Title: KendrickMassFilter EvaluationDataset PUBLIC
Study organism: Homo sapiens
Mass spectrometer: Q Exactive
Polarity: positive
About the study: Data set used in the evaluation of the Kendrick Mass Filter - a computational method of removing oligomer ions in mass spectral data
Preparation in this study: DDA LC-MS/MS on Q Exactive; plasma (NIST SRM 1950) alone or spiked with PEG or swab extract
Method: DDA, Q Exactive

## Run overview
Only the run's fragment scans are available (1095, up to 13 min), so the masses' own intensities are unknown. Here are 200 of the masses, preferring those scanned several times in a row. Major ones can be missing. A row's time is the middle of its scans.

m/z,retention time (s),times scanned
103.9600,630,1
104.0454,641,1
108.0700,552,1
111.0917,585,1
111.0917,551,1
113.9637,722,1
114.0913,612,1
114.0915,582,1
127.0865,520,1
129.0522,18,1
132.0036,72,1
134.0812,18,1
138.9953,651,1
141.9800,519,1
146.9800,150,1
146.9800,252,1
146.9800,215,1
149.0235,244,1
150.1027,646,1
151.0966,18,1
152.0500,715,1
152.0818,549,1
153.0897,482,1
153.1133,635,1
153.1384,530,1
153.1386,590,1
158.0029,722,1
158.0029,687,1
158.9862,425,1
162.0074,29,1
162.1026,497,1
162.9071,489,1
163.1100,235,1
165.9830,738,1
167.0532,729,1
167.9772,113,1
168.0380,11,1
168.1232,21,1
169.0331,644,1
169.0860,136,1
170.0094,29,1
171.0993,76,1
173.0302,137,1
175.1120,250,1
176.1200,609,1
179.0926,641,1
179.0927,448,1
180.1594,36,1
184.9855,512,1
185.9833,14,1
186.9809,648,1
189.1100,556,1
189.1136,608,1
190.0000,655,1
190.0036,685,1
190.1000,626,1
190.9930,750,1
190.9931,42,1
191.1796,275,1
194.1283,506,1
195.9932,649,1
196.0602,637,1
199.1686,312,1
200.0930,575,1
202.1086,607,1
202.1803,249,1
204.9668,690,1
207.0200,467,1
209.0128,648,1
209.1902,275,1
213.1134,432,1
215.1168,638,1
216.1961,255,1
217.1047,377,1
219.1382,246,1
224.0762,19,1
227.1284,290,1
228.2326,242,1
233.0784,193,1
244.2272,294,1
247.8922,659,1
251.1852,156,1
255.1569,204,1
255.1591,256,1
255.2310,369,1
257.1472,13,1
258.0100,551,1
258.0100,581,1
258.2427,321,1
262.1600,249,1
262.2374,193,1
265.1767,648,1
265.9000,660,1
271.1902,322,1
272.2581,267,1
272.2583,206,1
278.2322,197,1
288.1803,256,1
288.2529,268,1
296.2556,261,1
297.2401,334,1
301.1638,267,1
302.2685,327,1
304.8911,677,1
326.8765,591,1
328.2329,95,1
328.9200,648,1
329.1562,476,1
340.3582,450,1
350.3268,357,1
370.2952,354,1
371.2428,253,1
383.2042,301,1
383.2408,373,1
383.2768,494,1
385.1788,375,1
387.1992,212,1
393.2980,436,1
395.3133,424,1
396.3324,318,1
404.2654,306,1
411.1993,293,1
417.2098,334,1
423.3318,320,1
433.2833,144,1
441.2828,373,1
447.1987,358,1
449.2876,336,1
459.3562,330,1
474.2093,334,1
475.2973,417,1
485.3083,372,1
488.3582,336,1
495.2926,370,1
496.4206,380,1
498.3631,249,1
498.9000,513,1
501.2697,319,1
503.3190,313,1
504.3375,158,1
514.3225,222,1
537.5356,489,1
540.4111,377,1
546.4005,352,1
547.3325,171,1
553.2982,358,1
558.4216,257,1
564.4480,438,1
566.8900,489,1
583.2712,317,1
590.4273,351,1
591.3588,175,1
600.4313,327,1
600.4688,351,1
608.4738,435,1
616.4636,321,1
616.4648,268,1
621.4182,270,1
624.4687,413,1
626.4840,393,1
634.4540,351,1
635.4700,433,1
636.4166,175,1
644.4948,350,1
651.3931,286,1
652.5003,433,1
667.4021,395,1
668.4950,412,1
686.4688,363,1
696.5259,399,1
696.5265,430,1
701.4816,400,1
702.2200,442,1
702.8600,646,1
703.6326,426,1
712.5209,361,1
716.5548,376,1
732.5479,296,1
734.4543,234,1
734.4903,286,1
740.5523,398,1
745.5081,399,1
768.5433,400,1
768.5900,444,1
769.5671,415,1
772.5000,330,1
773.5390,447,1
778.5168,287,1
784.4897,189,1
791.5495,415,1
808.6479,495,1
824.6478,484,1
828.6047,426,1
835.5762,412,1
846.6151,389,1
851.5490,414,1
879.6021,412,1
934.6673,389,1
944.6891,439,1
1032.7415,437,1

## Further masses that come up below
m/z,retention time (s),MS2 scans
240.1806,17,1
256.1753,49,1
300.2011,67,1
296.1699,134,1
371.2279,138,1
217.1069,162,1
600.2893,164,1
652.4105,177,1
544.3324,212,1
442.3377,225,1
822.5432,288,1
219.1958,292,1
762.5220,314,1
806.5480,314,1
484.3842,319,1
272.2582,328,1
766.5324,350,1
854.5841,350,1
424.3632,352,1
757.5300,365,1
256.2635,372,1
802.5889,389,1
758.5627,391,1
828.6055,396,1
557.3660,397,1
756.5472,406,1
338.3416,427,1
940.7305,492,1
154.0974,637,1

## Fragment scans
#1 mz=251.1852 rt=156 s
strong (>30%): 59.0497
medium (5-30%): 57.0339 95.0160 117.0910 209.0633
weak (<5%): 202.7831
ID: Tentatively Tetrapropylene glycol, CC(O)COC(C)COC(C)COC(C)CO (C12H26O5, [M+H]+). Likely class: Organooxygen compounds.
Ranked candidates for C12H26O5 [M+H]+: Tetrapropylene glycol, CC(O)COC(C)COC(C)COC(C)CO, p=0.59 | CC(O)COC(C)COCC(C)OCC(C)O, p=0.05 | not listed, p=0.36
Peaks: 117.0910 C6H13O2+ | 59.0497 C3H7O+ | 57.0339 C3H5O+

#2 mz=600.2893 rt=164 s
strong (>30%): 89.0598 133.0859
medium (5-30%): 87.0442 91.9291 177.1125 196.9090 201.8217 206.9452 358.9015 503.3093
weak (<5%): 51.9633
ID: Tentatively O=S(=O)(O)OCCOCCOCCOCCOCCOCCOCCOCCOCCOCCOCCO (C22H46O15S, [M+NH4]+).
Ranked candidates for C22H46O15S [M+NH4]+: O=S(=O)(O)OCCOCCOCCOCCOCCOCCOCCOCCOCCOCCOCCO, p=0.64 | not listed, p=0.36
Peaks: 177.1125 C8H17O4+ | 133.0859 C6H13O3+ | 89.0598 C4H9O2+ | 87.0442 C4H7O2+

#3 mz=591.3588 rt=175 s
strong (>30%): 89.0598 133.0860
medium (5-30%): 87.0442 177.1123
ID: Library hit: HO-PEG13-OH; C26H54O14; [M+H]+; OCCOCCOCCOCCOCCOCCOCCOCCOCCOCCOCCOCCOCCO.
Peaks: 177.1123 C8H17O4+ (*CCOCCOCCOCCO) | 133.0860 C6H13O3+ (*CCOCCOCCO) | 89.0598 C4H9O2+ (*CCOCCO) | 87.0442 C4H7O2+

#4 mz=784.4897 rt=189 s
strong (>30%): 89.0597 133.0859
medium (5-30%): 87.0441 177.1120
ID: Likely HO-PEG17-OH, OCCOCCOCCOCCOCCOCCOCCOCCOCCOCCOCCOCCOCCOCCOCCOCCOCCO (C34H70O18, [M+NH4]+).
Ranked candidates for C34H70O18 [M+NH4]+: HO-PEG17-OH, OCCOCCOCCOCCOCCOCCOCCOCCOCCOCCOCCOCCOCCOCCOCCOCCOCCO, p=0.87 | not listed, p=0.13
Peaks: 177.1120 C8H17O4+ (*CCOCCOCCOCCO) | 133.0859 C6H13O3+ (*CCOCCOCCO) | 89.0597 C4H9O2+ (*CCOCCO) | 87.0441 C4H7O2+

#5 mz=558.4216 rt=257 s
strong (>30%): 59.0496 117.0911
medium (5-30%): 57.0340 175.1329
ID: [M+NH4]+ of C27H56O10: PPG (9), CC(O)COC(C)COC(C)COC(C)COC(C)COC(C)COC(C)COC(C)COC(C)CO.
Ranked candidates for C27H56O10 [M+NH4]+: PPG (9), CC(O)COC(C)COC(C)COC(C)COC(C)COC(C)COC(C)COC(C)COC(C)CO, p=0.97 | not listed, p=0.03
Peaks: 175.1329 C9H19O3+ | 117.0911 C6H13O2+ | 59.0496 C3H7O+ | 57.0340 C3H5O+

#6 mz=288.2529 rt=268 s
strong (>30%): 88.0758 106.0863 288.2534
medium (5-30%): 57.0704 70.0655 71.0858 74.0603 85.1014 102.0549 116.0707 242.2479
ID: [M+H]+ of C16H33NO3. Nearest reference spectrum Lauryl diethanolamide, CCCCCCCCCCCC(=O)N(CCO)CCO; the fit is partial, so an isomer is as likely. The spectrum does not place double bonds or branches.
Peaks: 288.2534 C16H34NO3+ precursor | 106.0863 C4H12NO2+ | 88.0758 C4H10NO+ | 71.0858 C5H11+ | 70.0655 C4H8N+ | 57.0704 C4H9+

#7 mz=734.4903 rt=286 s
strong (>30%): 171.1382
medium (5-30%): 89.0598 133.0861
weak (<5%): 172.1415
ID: Likely CCCCCCCC(=O)OCCOCCOCCOCCOCCOCCOCCOCCOCCOCCOCCOCCOCCO (C34H68O15, [M+NH4]+).
Ranked candidates for C34H68O15 [M+NH4]+: CCCCCCCC(=O)OCCOCCOCCOCCOCCOCCOCCOCCOCCOCCOCCOCCOCCO, p=0.73 | CCCCC(CC)C(=O)OCCOCCOCCOCCOCCOCCOCCOCCOCCOCCOCCOCCOCCO, p=0.04 | not listed, p=0.23
Peaks: 171.1382 C10H19O2+ (*CCOC(=O)CCCCCCC) | 133.0861 C6H13O3+ (*CCOCCOCCO) | 89.0598 C4H9O2+ (*CCOCCO)

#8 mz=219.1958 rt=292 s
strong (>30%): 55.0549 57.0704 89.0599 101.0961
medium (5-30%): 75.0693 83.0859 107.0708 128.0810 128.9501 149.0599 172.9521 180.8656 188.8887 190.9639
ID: Tentatively 1-[2-(2-butoxyethoxy)ethoxy]butane, CCCCOCCOCCOCCCC (C12H26O3, [M+H]+).
Ranked candidates for C12H26O3 [M+H]+: 1-[2-(2-butoxyethoxy)ethoxy]butane, CCCCOCCOCCOCCCC, p=0.68 | not listed, p=0.32
Peaks: 107.0708 C4H11O3+ | 101.0961 C6H13O+ | 83.0859 C6H11+ | 57.0704 C4H9+ | 55.0549 C4H7+

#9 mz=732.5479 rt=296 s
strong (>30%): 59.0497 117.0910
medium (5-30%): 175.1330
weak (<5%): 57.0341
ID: [M+NH4]+ of C36H74O13: PPG (12), CC(O)COC(C)COC(C)COC(C)COC(C)COC(C)COC(C)COC(C)COC(C)COC(C)COC(C)COC(C)CO.
Ranked candidates for C36H74O13 [M+NH4]+: PPG (12), CC(O)COC(C)COC(C)COC(C)COC(C)COC(C)COC(C)COC(C)COC(C)COC(C)COC(C)COC(C)CO, p=0.95 | not listed, p=0.05
Peaks: 175.1330 C9H19O3+ | 117.0910 C6H13O2+ | 59.0497 C3H7O+ | 57.0341 C3H5O+

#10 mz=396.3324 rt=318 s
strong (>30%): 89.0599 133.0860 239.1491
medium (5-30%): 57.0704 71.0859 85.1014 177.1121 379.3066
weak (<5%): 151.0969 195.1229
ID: Tentatively 2-[2-[2-[2-(2-decoxyethoxy)ethoxy]ethoxy]ethoxy]ethanol, CCCCCCCCCCOCCOCCOCCOCCOCCO or a related isomer (C20H42O6, [M+NH4]+).
Peaks: 379.3066 C20H43O6+ loss of NH3 | 239.1491 C10H23O6+ | 195.1229 C8H19O5+ | 177.1121 C8H17O4+ | 151.0969 C6H15O4+ | 133.0860 C6H13O3+ | 89.0599 C4H9O2+ | 85.1014 C6H13+ | 71.0859 C5H11+ | 57.0704 C4H9+

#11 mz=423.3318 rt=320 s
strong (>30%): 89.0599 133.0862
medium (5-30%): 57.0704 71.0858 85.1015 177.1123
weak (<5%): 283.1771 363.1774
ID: Tentatively CCCCCCCCCCOCCOCCOCCOCCOCCOCCO or a related isomer (C22H46O7, [M+H]+). Likely class: Organooxygen compounds.
Peaks: 177.1123 C8H17O4+ | 133.0862 C6H13O3+ | 89.0599 C4H9O2+ | 85.1015 C6H13+ | 71.0858 C5H11+ | 57.0704 C4H9+

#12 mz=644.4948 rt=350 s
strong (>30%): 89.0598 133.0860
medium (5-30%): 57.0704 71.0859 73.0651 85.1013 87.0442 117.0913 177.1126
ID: Tentatively CCCCCCCCCCCCOCCOCCOCCOCCOCCOCCOCCOCCOCCOCCO or a related isomer (C32H66O11, [M+NH4]+).
Peaks: 177.1126 C8H17O4+ | 133.0860 C6H13O3+ | 117.0913 C6H13O2+ | 89.0598 C4H9O2+ | 87.0442 C4H7O2+ | 85.1013 C6H13+ | 73.0651 C4H9O+ | 71.0859 C5H11+ | 57.0704 C4H9+

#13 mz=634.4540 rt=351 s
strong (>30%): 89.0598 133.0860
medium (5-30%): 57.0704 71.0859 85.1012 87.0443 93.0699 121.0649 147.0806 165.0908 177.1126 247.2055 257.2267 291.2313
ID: Level 3: C33H60O10 | [M+NH4]+ | Nonoxynol-9 or isomer | CCCCCCCCCc1ccc(OCCOCCOCCOCCOCCOCCOCCOCCOCCO)cc1.
Peaks: 291.2313 C19H31O2+ | 247.2055 C17H27O+ | 177.1126 C8H17O4+ | 165.0908 C10H13O2+ | 147.0806 C10H11O+ | 133.0860 C6H13O3+ | 121.0649 C8H9O+ | 93.0699 C7H9+ | 89.0598 C4H9O2+ | 87.0443 C4H7O2+ | 85.1012 C6H13+ | 71.0859 C5H11+ | 57.0704 C4H9+

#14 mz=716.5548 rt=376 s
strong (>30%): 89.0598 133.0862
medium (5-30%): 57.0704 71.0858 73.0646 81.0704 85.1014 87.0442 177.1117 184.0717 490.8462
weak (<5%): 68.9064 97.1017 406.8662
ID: Tentatively CCCCCCCCCCCCCCOCCOCCOCCOCCOCCOCCOCCOCCOCCOCCOCCO or a related isomer (C36H74O12, [M+NH4]+).
Peaks: 177.1117 C8H17O4+ | 133.0862 C6H13O3+ | 97.1017 C7H13+ | 89.0598 C4H9O2+ | 87.0442 C4H7O2+ | 85.1014 C6H13+ | 81.0704 C6H9+ | 73.0646 C4H9O+ | 71.0858 C5H11+ | 57.0704 C4H9+

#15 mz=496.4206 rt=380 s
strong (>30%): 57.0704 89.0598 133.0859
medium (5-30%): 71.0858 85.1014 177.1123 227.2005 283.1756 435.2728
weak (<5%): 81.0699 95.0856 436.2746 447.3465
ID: Tentatively 3,6,9,12,15,18-Hexaoxadotriacontan-1-ol, CCCCCCCCCCCCCCOCCOCCOCCOCCOCCOCCO or a related isomer (C26H54O7, [M+NH4]+). Likely class: Organooxygen compounds.
Peaks: 283.1756 C12H27O7+ | 227.2005 C14H27O2+ | 95.0856 C7H11+ | 85.1014 C6H13+ | 81.0699 C6H9+ | 71.0858 C5H11+ | 57.0704 C4H9+

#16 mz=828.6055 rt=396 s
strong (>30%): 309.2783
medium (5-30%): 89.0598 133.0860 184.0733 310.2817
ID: Tentatively CCCCCCCCC=CCCCCCCCC(=O)OCCOCCOCCOCCOCCOCCOCCOCCOCCOCCOCCOCCO or a related isomer (C42H82O14, [M+NH4]+).
Peaks: 309.2783 C20H37O2+ | 133.0860 C6H13O3+ | 89.0598 C4H9O2+

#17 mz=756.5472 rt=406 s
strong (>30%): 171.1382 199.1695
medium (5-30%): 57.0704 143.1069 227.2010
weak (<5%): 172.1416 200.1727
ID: Tentatively CCCCCCCCCC(=O)OCCOCCOCCOCCOCCOCCOCCOCCOCCOCCOC(=O)CCCCCCC (C38H74O13, [M+NH4]+).
Ranked candidates for C38H74O13 [M+NH4]+: CCCCCCCCCC(=O)OCCOCCOCCOCCOCCOCCOCCOCCOCCOCCOC(=O)CCCCCCC, p=0.53 | CCCCCCCCCCCC(=O)OCCOCCOCCOCCOCCOCCOCCOCCOCCOCCOC(=O)CCCCC, p=0.09 | CCCCCCCCCC(=O)OCCOCCOCCOCCOCCOCCOCCOCCOCCOCCOC(=O)C(CC)CCCC, p=0.09 | not listed, p=0.29
Peaks: 227.2010 C14H27O2+ | 199.1695 C12H23O2+ | 171.1382 C10H19O2+ | 143.1069 C8H15O2+ | 57.0704 C4H9+

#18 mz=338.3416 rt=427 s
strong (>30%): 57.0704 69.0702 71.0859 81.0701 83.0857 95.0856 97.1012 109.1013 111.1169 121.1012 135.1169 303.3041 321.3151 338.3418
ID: C22H43NO, seen as [M+H]+: FA 22:1 amide.
Peaks: 338.3418 C22H44NO+ precursor | 321.3151 C22H41O+ loss of NH3 | 303.3041 C22H39+ loss of H2O + NH3 | 135.1169 C10H15+ | 121.1012 C9H13+ | 111.1169 C8H15+ | 109.1013 C8H13+ | 97.1012 C7H13+ | 95.0856 C7H11+ | 83.0857 C6H11+ | 81.0701 C6H9+ | 71.0859 C5H11+ | 69.0702 C5H9+ | 57.0704 C4H9+

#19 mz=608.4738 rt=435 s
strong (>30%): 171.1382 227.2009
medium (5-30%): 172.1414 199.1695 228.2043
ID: Tentatively CCCCCCCCCCCC(=O)OCCOCCOCCOCCOCCOCCOC(=O)CCCCCCC or a related isomer (C32H62O9, [M+NH4]+).
Peaks: 227.2009 C14H27O2+ | 199.1695 C12H23O2+ | 171.1382 C10H19O2+

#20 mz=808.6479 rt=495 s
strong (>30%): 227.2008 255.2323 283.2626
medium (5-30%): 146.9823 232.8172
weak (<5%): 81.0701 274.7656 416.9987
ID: Tentatively CCCCCCCCCCCCCCCC(=O)OCCOCCOCCOCCOCCOCCOCCOCCOC(=O)CCCCCCCCCCC or a related isomer (C44H86O11, [M+NH4]+).
Peaks: 283.2626 C18H35O2+ | 255.2323 C16H31O2+ | 227.2008 C14H27O2+ | 81.0701 C6H9+

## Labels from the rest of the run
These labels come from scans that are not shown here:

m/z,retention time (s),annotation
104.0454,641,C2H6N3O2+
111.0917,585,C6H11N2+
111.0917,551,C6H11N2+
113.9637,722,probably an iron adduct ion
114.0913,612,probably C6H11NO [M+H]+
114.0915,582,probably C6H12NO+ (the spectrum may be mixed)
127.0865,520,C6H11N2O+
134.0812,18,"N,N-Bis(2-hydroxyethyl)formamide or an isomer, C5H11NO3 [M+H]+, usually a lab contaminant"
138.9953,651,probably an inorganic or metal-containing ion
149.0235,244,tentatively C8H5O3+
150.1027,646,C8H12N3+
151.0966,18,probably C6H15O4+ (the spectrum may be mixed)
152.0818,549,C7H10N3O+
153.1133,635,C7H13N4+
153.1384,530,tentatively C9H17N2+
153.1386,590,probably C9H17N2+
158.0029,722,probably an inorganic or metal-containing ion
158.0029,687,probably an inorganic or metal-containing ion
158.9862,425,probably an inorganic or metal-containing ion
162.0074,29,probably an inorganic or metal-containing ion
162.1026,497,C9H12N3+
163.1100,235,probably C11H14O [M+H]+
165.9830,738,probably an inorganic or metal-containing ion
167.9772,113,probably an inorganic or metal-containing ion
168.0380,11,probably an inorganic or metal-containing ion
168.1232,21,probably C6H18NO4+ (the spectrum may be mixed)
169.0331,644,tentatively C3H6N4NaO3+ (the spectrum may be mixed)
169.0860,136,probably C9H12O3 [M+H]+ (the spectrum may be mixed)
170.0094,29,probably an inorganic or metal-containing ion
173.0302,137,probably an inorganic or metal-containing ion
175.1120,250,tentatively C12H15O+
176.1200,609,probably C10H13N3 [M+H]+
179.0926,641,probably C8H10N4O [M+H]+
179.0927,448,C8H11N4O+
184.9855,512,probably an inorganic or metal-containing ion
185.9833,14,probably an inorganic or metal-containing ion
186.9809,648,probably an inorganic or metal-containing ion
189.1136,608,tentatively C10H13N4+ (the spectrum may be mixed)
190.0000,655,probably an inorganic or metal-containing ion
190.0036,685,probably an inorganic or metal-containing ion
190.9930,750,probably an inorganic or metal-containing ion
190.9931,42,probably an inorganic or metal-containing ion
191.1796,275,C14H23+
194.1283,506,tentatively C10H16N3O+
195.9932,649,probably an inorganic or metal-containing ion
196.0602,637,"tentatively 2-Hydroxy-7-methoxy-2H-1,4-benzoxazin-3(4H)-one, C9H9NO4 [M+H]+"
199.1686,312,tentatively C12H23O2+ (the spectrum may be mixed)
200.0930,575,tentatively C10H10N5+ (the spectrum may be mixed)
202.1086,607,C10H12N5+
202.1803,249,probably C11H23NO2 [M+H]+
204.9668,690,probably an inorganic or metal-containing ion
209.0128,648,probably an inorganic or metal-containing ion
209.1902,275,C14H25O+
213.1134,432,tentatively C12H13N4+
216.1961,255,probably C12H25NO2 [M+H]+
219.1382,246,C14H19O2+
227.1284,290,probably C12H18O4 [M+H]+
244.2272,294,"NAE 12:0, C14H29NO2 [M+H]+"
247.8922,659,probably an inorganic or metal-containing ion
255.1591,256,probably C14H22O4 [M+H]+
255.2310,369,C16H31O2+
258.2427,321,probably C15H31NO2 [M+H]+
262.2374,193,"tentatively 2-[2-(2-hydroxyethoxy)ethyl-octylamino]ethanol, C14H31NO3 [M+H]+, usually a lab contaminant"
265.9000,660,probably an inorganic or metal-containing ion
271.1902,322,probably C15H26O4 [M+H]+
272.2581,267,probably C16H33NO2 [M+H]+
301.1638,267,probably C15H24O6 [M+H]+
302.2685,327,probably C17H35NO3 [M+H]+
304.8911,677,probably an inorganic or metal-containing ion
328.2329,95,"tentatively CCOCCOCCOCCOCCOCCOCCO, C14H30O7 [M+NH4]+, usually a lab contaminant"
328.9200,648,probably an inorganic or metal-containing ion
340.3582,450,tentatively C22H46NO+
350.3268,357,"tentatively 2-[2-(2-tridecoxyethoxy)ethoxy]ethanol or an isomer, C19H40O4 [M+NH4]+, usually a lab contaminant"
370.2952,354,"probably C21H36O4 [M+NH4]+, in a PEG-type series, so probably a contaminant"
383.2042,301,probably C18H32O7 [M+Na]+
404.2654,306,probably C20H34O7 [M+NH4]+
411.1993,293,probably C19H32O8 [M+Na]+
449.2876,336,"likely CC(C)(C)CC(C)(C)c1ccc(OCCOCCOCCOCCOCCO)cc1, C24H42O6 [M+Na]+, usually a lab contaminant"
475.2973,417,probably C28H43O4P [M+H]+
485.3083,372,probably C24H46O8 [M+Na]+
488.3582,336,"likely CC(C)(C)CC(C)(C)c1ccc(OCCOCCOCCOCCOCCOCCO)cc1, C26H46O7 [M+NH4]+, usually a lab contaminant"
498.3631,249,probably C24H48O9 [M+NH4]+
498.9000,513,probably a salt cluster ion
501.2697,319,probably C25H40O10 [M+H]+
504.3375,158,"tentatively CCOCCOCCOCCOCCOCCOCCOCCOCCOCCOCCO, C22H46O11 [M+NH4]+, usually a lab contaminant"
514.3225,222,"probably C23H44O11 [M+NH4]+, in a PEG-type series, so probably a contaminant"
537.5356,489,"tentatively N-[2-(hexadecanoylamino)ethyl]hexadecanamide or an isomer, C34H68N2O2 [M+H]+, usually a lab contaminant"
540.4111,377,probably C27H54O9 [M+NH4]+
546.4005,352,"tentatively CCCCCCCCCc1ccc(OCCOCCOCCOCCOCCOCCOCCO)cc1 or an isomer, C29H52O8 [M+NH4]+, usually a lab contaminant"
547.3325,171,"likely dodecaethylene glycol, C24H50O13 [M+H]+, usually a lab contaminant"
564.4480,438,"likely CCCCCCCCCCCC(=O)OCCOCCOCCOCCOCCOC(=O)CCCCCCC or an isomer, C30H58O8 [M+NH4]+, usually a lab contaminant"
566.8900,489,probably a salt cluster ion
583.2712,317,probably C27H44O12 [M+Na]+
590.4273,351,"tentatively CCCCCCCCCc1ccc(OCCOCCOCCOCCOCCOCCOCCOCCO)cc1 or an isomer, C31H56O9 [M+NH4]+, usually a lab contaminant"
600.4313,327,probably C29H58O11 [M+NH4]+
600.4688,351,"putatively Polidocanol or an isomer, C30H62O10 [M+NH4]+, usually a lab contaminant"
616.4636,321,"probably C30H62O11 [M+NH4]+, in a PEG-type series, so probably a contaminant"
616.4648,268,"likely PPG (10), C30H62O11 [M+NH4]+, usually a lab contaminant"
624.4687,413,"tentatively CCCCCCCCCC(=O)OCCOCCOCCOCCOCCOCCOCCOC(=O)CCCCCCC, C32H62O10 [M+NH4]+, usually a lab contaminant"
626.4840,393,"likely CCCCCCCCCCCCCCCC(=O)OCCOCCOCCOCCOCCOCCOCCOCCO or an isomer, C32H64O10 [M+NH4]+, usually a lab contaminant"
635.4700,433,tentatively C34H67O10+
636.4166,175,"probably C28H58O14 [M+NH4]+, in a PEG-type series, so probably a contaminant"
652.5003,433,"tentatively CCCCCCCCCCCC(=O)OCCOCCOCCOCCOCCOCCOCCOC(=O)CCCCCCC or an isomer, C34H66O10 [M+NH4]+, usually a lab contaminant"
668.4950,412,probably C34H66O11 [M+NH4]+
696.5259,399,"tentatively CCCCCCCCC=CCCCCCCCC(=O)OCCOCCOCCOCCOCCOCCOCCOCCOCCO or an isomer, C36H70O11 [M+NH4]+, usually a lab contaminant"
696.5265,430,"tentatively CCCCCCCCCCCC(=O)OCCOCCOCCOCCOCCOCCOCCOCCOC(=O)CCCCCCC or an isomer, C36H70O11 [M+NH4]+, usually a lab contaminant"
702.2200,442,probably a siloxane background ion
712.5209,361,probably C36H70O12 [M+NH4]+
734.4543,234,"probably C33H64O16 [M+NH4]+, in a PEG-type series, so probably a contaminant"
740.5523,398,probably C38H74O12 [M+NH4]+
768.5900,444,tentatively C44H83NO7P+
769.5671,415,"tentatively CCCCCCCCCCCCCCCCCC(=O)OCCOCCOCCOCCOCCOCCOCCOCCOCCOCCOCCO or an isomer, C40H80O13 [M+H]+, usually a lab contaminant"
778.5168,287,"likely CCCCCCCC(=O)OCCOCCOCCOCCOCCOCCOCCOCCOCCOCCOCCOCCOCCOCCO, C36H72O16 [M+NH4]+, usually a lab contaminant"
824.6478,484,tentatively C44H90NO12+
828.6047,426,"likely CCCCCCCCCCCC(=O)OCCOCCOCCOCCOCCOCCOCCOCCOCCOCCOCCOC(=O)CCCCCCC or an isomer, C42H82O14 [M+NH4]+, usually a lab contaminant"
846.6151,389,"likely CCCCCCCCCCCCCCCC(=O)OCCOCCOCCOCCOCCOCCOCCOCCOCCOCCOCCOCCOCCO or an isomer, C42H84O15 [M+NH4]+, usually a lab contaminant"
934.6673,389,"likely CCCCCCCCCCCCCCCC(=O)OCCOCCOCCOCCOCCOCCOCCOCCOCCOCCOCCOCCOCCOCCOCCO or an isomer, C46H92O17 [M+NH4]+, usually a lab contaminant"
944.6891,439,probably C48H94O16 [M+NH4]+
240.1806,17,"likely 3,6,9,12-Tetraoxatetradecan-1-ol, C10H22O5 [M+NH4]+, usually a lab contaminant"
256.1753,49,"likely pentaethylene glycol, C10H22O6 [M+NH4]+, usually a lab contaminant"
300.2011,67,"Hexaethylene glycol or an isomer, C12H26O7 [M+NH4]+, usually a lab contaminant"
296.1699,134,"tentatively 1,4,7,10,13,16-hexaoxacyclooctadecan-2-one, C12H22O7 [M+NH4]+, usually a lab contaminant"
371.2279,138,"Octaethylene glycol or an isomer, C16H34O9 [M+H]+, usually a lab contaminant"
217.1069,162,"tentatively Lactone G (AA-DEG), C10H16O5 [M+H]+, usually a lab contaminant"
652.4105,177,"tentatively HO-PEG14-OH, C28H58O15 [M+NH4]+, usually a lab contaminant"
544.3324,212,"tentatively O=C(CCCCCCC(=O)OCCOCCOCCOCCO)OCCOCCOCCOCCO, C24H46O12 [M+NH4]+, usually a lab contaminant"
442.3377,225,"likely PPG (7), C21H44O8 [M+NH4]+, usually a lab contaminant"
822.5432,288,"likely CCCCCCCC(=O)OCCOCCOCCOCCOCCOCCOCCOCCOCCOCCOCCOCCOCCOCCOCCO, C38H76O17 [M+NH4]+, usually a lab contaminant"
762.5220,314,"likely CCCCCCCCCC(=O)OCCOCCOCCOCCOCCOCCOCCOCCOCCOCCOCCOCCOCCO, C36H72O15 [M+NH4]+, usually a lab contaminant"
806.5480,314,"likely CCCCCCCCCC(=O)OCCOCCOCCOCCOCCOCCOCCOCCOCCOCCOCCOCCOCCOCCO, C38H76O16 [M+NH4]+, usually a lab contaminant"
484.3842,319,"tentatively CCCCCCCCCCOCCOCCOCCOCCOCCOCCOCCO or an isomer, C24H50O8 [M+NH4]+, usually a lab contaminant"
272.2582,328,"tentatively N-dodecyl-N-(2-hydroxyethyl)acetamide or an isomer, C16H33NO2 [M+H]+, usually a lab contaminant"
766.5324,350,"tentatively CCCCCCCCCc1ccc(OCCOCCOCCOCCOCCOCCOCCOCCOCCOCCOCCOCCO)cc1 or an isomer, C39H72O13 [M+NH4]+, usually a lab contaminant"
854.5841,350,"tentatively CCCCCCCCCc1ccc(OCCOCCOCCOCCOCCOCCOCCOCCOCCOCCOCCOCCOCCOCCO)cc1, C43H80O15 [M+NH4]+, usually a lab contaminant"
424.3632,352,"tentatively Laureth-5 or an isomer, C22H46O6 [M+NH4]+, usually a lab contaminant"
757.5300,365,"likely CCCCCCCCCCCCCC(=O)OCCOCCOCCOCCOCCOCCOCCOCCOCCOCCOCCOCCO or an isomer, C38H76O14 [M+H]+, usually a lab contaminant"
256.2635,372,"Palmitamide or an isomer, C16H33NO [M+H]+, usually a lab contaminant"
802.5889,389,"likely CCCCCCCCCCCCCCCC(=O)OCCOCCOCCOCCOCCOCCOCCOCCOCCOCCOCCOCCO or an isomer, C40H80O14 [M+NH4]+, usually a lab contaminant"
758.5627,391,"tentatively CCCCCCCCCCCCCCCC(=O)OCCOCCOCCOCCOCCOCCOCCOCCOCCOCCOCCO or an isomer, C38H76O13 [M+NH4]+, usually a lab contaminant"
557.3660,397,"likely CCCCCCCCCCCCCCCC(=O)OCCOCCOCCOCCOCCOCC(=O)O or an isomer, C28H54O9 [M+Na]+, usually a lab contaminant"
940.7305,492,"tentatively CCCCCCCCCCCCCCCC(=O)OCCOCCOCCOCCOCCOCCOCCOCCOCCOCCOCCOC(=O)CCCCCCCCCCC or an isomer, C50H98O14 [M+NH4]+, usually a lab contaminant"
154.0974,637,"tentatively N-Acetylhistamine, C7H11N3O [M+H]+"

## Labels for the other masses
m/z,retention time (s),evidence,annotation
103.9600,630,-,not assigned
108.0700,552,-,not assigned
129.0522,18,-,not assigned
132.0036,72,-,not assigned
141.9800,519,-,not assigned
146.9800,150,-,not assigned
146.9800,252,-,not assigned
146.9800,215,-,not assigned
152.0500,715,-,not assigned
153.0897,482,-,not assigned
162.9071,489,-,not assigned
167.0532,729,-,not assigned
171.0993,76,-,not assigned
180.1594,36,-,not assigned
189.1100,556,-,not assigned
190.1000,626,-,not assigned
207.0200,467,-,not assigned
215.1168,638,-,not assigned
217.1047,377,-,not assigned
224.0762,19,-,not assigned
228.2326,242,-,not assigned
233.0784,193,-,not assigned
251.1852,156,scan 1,"tentatively Tetrapropylene glycol, C12H26O5 [M+H]+, usually a lab contaminant"
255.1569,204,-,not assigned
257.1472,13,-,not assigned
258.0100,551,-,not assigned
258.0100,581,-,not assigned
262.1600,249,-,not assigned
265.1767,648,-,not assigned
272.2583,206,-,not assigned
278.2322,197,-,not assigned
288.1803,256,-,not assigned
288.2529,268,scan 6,"tentatively Lauryl diethanolamide or an isomer, C16H33NO3 [M+H]+, usually a lab contaminant"
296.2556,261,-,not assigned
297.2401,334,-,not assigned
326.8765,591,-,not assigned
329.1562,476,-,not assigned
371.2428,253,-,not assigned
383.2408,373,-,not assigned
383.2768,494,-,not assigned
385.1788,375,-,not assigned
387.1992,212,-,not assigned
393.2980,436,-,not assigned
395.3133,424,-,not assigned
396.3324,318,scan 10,"tentatively 2-[2-[2-[2-(2-decoxyethoxy)ethoxy]ethoxy]ethoxy]ethanol or an isomer, C20H42O6 [M+NH4]+, usually a lab contaminant"
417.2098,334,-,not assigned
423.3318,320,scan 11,"tentatively CCCCCCCCCCOCCOCCOCCOCCOCCOCCO or an isomer, C22H46O7 [M+H]+, usually a lab contaminant"
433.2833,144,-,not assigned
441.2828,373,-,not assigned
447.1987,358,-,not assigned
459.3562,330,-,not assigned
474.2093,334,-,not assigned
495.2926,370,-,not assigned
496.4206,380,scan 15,"tentatively 3,6,9,12,15,18-Hexaoxadotriacontan-1-ol or an isomer, C26H54O7 [M+NH4]+, usually a lab contaminant"
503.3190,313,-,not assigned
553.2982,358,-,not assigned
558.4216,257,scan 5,"PPG (9), C27H56O10 [M+NH4]+, usually a lab contaminant"
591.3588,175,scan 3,"putatively HO-PEG13-OH, C26H54O14 [M+H]+, usually a lab contaminant"
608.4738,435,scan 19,"tentatively CCCCCCCCCCCC(=O)OCCOCCOCCOCCOCCOCCOC(=O)CCCCCCC or an isomer, C32H62O9 [M+NH4]+, usually a lab contaminant"
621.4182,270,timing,"probably [M+Na]+ of the molecule that gives 616.4648 (likely PPG (10)), usually a lab contaminant"
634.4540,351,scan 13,"tentatively Nonoxynol-9 or an isomer, C33H60O10 [M+NH4]+, usually a lab contaminant"
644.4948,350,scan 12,"tentatively CCCCCCCCCCCCOCCOCCOCCOCCOCCOCCOCCOCCOCCOCCO or an isomer, C32H66O11 [M+NH4]+, usually a lab contaminant"
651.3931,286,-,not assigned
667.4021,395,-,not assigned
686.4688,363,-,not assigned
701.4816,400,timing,"probably [M+Na]+ of the molecule that gives 696.5259 (C36H70O11), usually a lab contaminant"
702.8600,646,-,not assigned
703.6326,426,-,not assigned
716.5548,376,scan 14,"tentatively CCCCCCCCCCCCCCOCCOCCOCCOCCOCCOCCOCCOCCOCCOCCOCCO or an isomer, C36H74O12 [M+NH4]+, usually a lab contaminant"
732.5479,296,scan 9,"PPG (12), C36H74O13 [M+NH4]+, usually a lab contaminant"
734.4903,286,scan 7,"likely CCCCCCCC(=O)OCCOCCOCCOCCOCCOCCOCCOCCOCCOCCOCCOCCOCCO, C34H68O15 [M+NH4]+, usually a lab contaminant"
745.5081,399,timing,probably [M+Na]+ of the molecule that gives 740.5523 (C38H74O12)
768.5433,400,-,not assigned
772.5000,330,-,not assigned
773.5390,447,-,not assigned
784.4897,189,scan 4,"likely HO-PEG17-OH, C34H70O18 [M+NH4]+, usually a lab contaminant"
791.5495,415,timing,"probably [M+Na]+ of the molecule that gives 769.5671 (C40H80O13), usually a lab contaminant"
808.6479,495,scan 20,"tentatively CCCCCCCCCCCCCCCC(=O)OCCOCCOCCOCCOCCOCCOCCOCCOC(=O)CCCCCCCCCCC or an isomer, C44H86O11 [M+NH4]+, usually a lab contaminant"
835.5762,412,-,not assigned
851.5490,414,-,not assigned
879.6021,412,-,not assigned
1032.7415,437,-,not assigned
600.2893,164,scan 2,"tentatively O=S(=O)(O)OCCOCCOCCOCCOCCOCCOCCOCCOCCOCCOCCO, C22H46O15S [M+NH4]+, usually a lab contaminant"
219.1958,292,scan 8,"tentatively 1-[2-(2-butoxyethoxy)ethoxy]butane, C12H26O3 [M+H]+, usually a lab contaminant"
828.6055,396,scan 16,"tentatively CCCCCCCCC=CCCCCCCCC(=O)OCCOCCOCCOCCOCCOCCOCCOCCOCCOCCOCCOCCO or an isomer, C42H82O14 [M+NH4]+, usually a lab contaminant"
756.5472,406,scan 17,"tentatively CCCCCCCCCC(=O)OCCOCCOCCOCCOCCOCCOCCOCCOCCOCCOC(=O)CCCCCCC, C38H74O13 [M+NH4]+, usually a lab contaminant"
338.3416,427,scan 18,"putatively FA 22:1 amide, C22H43NO [M+H]+, usually a lab contaminant"

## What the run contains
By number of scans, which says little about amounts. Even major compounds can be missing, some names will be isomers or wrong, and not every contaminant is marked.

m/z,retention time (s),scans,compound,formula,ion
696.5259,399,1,"tentatively CCCCCCCCC=CCCCCCCCC(=O)OCCOCCOCCOCCOCCOCCOCCOCCOCCO or an isomer, usually a lab contaminant",C36H70O11,[M+NH4]+
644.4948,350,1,"tentatively CCCCCCCCCCCCOCCOCCOCCOCCOCCOCCOCCOCCOCCOCCO or an isomer, usually a lab contaminant",C32H66O11,[M+NH4]+
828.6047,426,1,"likely CCCCCCCCCCCC(=O)OCCOCCOCCOCCOCCOCCOCCOCCOCCOCCOCCOC(=O)CCCCCCC or an isomer, usually a lab contaminant",C42H82O14,[M+NH4]+
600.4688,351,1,"putatively Polidocanol or an isomer, usually a lab contaminant",C30H62O10,[M+NH4]+
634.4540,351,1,"tentatively Nonoxynol-9 or an isomer, usually a lab contaminant",C33H60O10,[M+NH4]+
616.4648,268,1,"likely PPG (10), usually a lab contaminant",C30H62O11,[M+NH4]+
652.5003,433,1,"tentatively CCCCCCCCCCCC(=O)OCCOCCOCCOCCOCCOCCOCCOC(=O)CCCCCCC or an isomer, usually a lab contaminant",C34H66O10,[M+NH4]+
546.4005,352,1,"tentatively CCCCCCCCCc1ccc(OCCOCCOCCOCCOCCOCCOCCO)cc1 or an isomer, usually a lab contaminant",C29H52O8,[M+NH4]+
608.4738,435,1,"tentatively CCCCCCCCCCCC(=O)OCCOCCOCCOCCOCCOCCOC(=O)CCCCCCC or an isomer, usually a lab contaminant",C32H62O9,[M+NH4]+
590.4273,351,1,"tentatively CCCCCCCCCc1ccc(OCCOCCOCCOCCOCCOCCOCCOCCO)cc1 or an isomer, usually a lab contaminant",C31H56O9,[M+NH4]+
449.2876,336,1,"likely CC(C)(C)CC(C)(C)c1ccc(OCCOCCOCCOCCOCCO)cc1, usually a lab contaminant",C24H42O6,[M+Na]+
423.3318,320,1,"tentatively CCCCCCCCCCOCCOCCOCCOCCOCCOCCO or an isomer, usually a lab contaminant",C22H46O7,[M+H]+
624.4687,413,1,"tentatively CCCCCCCCCC(=O)OCCOCCOCCOCCOCCOCCOCCOC(=O)CCCCCCC, usually a lab contaminant",C32H62O10,[M+NH4]+
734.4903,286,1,"likely CCCCCCCC(=O)OCCOCCOCCOCCOCCOCCOCCOCCOCCOCCOCCOCCOCCO, usually a lab contaminant",C34H68O15,[M+NH4]+
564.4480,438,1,"likely CCCCCCCCCCCC(=O)OCCOCCOCCOCCOCCOC(=O)CCCCCCC or an isomer, usually a lab contaminant",C30H58O8,[M+NH4]+
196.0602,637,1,"tentatively 2-Hydroxy-7-methoxy-2H-1,4-benzoxazin-3(4H)-one",C9H9NO4,[M+H]+
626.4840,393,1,"likely CCCCCCCCCCCCCCCC(=O)OCCOCCOCCOCCOCCOCCOCCOCCO or an isomer, usually a lab contaminant",C32H64O10,[M+NH4]+
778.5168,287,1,"likely CCCCCCCC(=O)OCCOCCOCCOCCOCCOCCOCCOCCOCCOCCOCCOCCOCCOCCO, usually a lab contaminant",C36H72O16,[M+NH4]+
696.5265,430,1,"tentatively CCCCCCCCCCCC(=O)OCCOCCOCCOCCOCCOCCOCCOCCOC(=O)CCCCCCC or an isomer, usually a lab contaminant",C36H70O11,[M+NH4]+
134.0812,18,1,"N,N-Bis(2-hydroxyethyl)formamide or an isomer, usually a lab contaminant",C5H11NO3,[M+H]+
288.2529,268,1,"tentatively Lauryl diethanolamide or an isomer, usually a lab contaminant",C16H33NO3,[M+H]+
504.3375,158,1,"tentatively CCOCCOCCOCCOCCOCCOCCOCCOCCOCCOCCO, usually a lab contaminant",C22H46O11,[M+NH4]+
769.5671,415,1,"tentatively CCCCCCCCCCCCCCCCCC(=O)OCCOCCOCCOCCOCCOCCOCCOCCOCCOCCOCCO or an isomer, usually a lab contaminant",C40H80O13,[M+H]+
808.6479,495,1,"tentatively CCCCCCCCCCCCCCCC(=O)OCCOCCOCCOCCOCCOCCOCCOCCOC(=O)CCCCCCCCCCC or an isomer, usually a lab contaminant",C44H86O11,[M+NH4]+
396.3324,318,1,"tentatively 2-[2-[2-[2-(2-decoxyethoxy)ethoxy]ethoxy]ethoxy]ethanol or an isomer, usually a lab contaminant",C20H42O6,[M+NH4]+
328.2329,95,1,"tentatively CCOCCOCCOCCOCCOCCOCCO, usually a lab contaminant",C14H30O7,[M+NH4]+
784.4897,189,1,"likely HO-PEG17-OH, usually a lab contaminant",C34H70O18,[M+NH4]+
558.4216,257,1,"PPG (9), usually a lab contaminant",C27H56O10,[M+NH4]+
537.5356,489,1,"tentatively N-[2-(hexadecanoylamino)ethyl]hexadecanamide or an isomer, usually a lab contaminant",C34H68N2O2,[M+H]+
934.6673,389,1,"likely CCCCCCCCCCCCCCCC(=O)OCCOCCOCCOCCOCCOCCOCCOCCOCCOCCOCCOCCOCCOCCOCCO or an isomer, usually a lab contaminant",C46H92O17,[M+NH4]+
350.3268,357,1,"tentatively 2-[2-(2-tridecoxyethoxy)ethoxy]ethanol or an isomer, usually a lab contaminant",C19H40O4,[M+NH4]+
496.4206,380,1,"tentatively 3,6,9,12,15,18-Hexaoxadotriacontan-1-ol or an isomer, usually a lab contaminant",C26H54O7,[M+NH4]+
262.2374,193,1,"tentatively 2-[2-(2-hydroxyethoxy)ethyl-octylamino]ethanol, usually a lab contaminant",C14H31NO3,[M+H]+
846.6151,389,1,"likely CCCCCCCCCCCCCCCC(=O)OCCOCCOCCOCCOCCOCCOCCOCCOCCOCCOCCOCCOCCO or an isomer, usually a lab contaminant",C42H84O15,[M+NH4]+
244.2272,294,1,NAE 12:0,C14H29NO2,[M+H]+
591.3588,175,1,"putatively HO-PEG13-OH, usually a lab contaminant",C26H54O14,[M+H]+
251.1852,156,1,"tentatively Tetrapropylene glycol, usually a lab contaminant",C12H26O5,[M+H]+
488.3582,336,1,"likely CC(C)(C)CC(C)(C)c1ccc(OCCOCCOCCOCCOCCOCCO)cc1, usually a lab contaminant",C26H46O7,[M+NH4]+
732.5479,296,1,"PPG (12), usually a lab contaminant",C36H74O13,[M+NH4]+
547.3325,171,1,"likely dodecaethylene glycol, usually a lab contaminant",C24H50O13,[M+H]+
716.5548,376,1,"tentatively CCCCCCCCCCCCCCOCCOCCOCCOCCOCCOCCOCCOCCOCCOCCOCCO or an isomer, usually a lab contaminant",C36H74O12,[M+NH4]+
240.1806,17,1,"likely 3,6,9,12-Tetraoxatetradecan-1-ol, usually a lab contaminant",C10H22O5,[M+NH4]+
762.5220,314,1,"likely CCCCCCCCCC(=O)OCCOCCOCCOCCOCCOCCOCCOCCOCCOCCOCCOCCOCCO, usually a lab contaminant",C36H72O15,[M+NH4]+
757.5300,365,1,"likely CCCCCCCCCCCCCC(=O)OCCOCCOCCOCCOCCOCCOCCOCCOCCOCCOCCOCCO or an isomer, usually a lab contaminant",C38H76O14,[M+H]+
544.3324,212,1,"tentatively O=C(CCCCCCC(=O)OCCOCCOCCOCCO)OCCOCCOCCOCCO, usually a lab contaminant",C24H46O12,[M+NH4]+
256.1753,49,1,"likely pentaethylene glycol, usually a lab contaminant",C10H22O6,[M+NH4]+
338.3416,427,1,"putatively FA 22:1 amide, usually a lab contaminant",C22H43NO,[M+H]+
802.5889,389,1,"likely CCCCCCCCCCCCCCCC(=O)OCCOCCOCCOCCOCCOCCOCCOCCOCCOCCOCCOCCO or an isomer, usually a lab contaminant",C40H80O14,[M+NH4]+
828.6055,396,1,"tentatively CCCCCCCCC=CCCCCCCCC(=O)OCCOCCOCCOCCOCCOCCOCCOCCOCCOCCOCCOCCO or an isomer, usually a lab contaminant",C42H82O14,[M+NH4]+
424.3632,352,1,"tentatively Laureth-5 or an isomer, usually a lab contaminant",C22H46O6,[M+NH4]+
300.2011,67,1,"Hexaethylene glycol or an isomer, usually a lab contaminant",C12H26O7,[M+NH4]+
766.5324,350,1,"tentatively CCCCCCCCCc1ccc(OCCOCCOCCOCCOCCOCCOCCOCCOCCOCCOCCOCCO)cc1 or an isomer, usually a lab contaminant",C39H72O13,[M+NH4]+
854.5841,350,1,"tentatively CCCCCCCCCc1ccc(OCCOCCOCCOCCOCCOCCOCCOCCOCCOCCOCCOCCOCCOCCO)cc1, usually a lab contaminant",C43H80O15,[M+NH4]+
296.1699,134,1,"tentatively 1,4,7,10,13,16-hexaoxacyclooctadecan-2-one, usually a lab contaminant",C12H22O7,[M+NH4]+
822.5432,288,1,"likely CCCCCCCC(=O)OCCOCCOCCOCCOCCOCCOCCOCCOCCOCCOCCOCCOCCOCCOCCO, usually a lab contaminant",C38H76O17,[M+NH4]+
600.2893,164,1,"tentatively O=S(=O)(O)OCCOCCOCCOCCOCCOCCOCCOCCOCCOCCOCCO, usually a lab contaminant",C22H46O15S,[M+NH4]+
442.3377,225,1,"likely PPG (7), usually a lab contaminant",C21H44O8,[M+NH4]+
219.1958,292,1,"tentatively 1-[2-(2-butoxyethoxy)ethoxy]butane, usually a lab contaminant",C12H26O3,[M+H]+
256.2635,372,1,"Palmitamide or an isomer, usually a lab contaminant",C16H33NO,[M+H]+
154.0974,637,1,tentatively N-Acetylhistamine,C7H11N3O,[M+H]+
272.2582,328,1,"tentatively N-dodecyl-N-(2-hydroxyethyl)acetamide or an isomer, usually a lab contaminant",C16H33NO2,[M+H]+
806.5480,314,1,"likely CCCCCCCCCC(=O)OCCOCCOCCOCCOCCOCCOCCOCCOCCOCCOCCOCCOCCOCCO, usually a lab contaminant",C38H76O16,[M+NH4]+
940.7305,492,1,"tentatively CCCCCCCCCCCCCCCC(=O)OCCOCCOCCOCCOCCOCCOCCOCCOCCOCCOCCOC(=O)CCCCCCCCCCC or an isomer, usually a lab contaminant",C50H98O14,[M+NH4]+
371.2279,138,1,"Octaethylene glycol or an isomer, usually a lab contaminant",C16H34O9,[M+H]+
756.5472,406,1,"tentatively CCCCCCCCCC(=O)OCCOCCOCCOCCOCCOCCOCCOCCOCCOCCOC(=O)CCCCCCC, usually a lab contaminant",C38H74O13,[M+NH4]+
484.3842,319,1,"tentatively CCCCCCCCCCOCCOCCOCCOCCOCCOCCOCCO or an isomer, usually a lab contaminant",C24H50O8,[M+NH4]+
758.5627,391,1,"tentatively CCCCCCCCCCCCCCCC(=O)OCCOCCOCCOCCOCCOCCOCCOCCOCCOCCOCCO or an isomer, usually a lab contaminant",C38H76O13,[M+NH4]+
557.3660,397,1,"likely CCCCCCCCCCCCCCCC(=O)OCCOCCOCCOCCOCCOCC(=O)O or an isomer, usually a lab contaminant",C28H54O9,[M+Na]+
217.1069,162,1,"tentatively Lactone G (AA-DEG), usually a lab contaminant",C10H16O5,[M+H]+
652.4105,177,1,"tentatively HO-PEG14-OH, usually a lab contaminant",C28H58O15,[M+NH4]+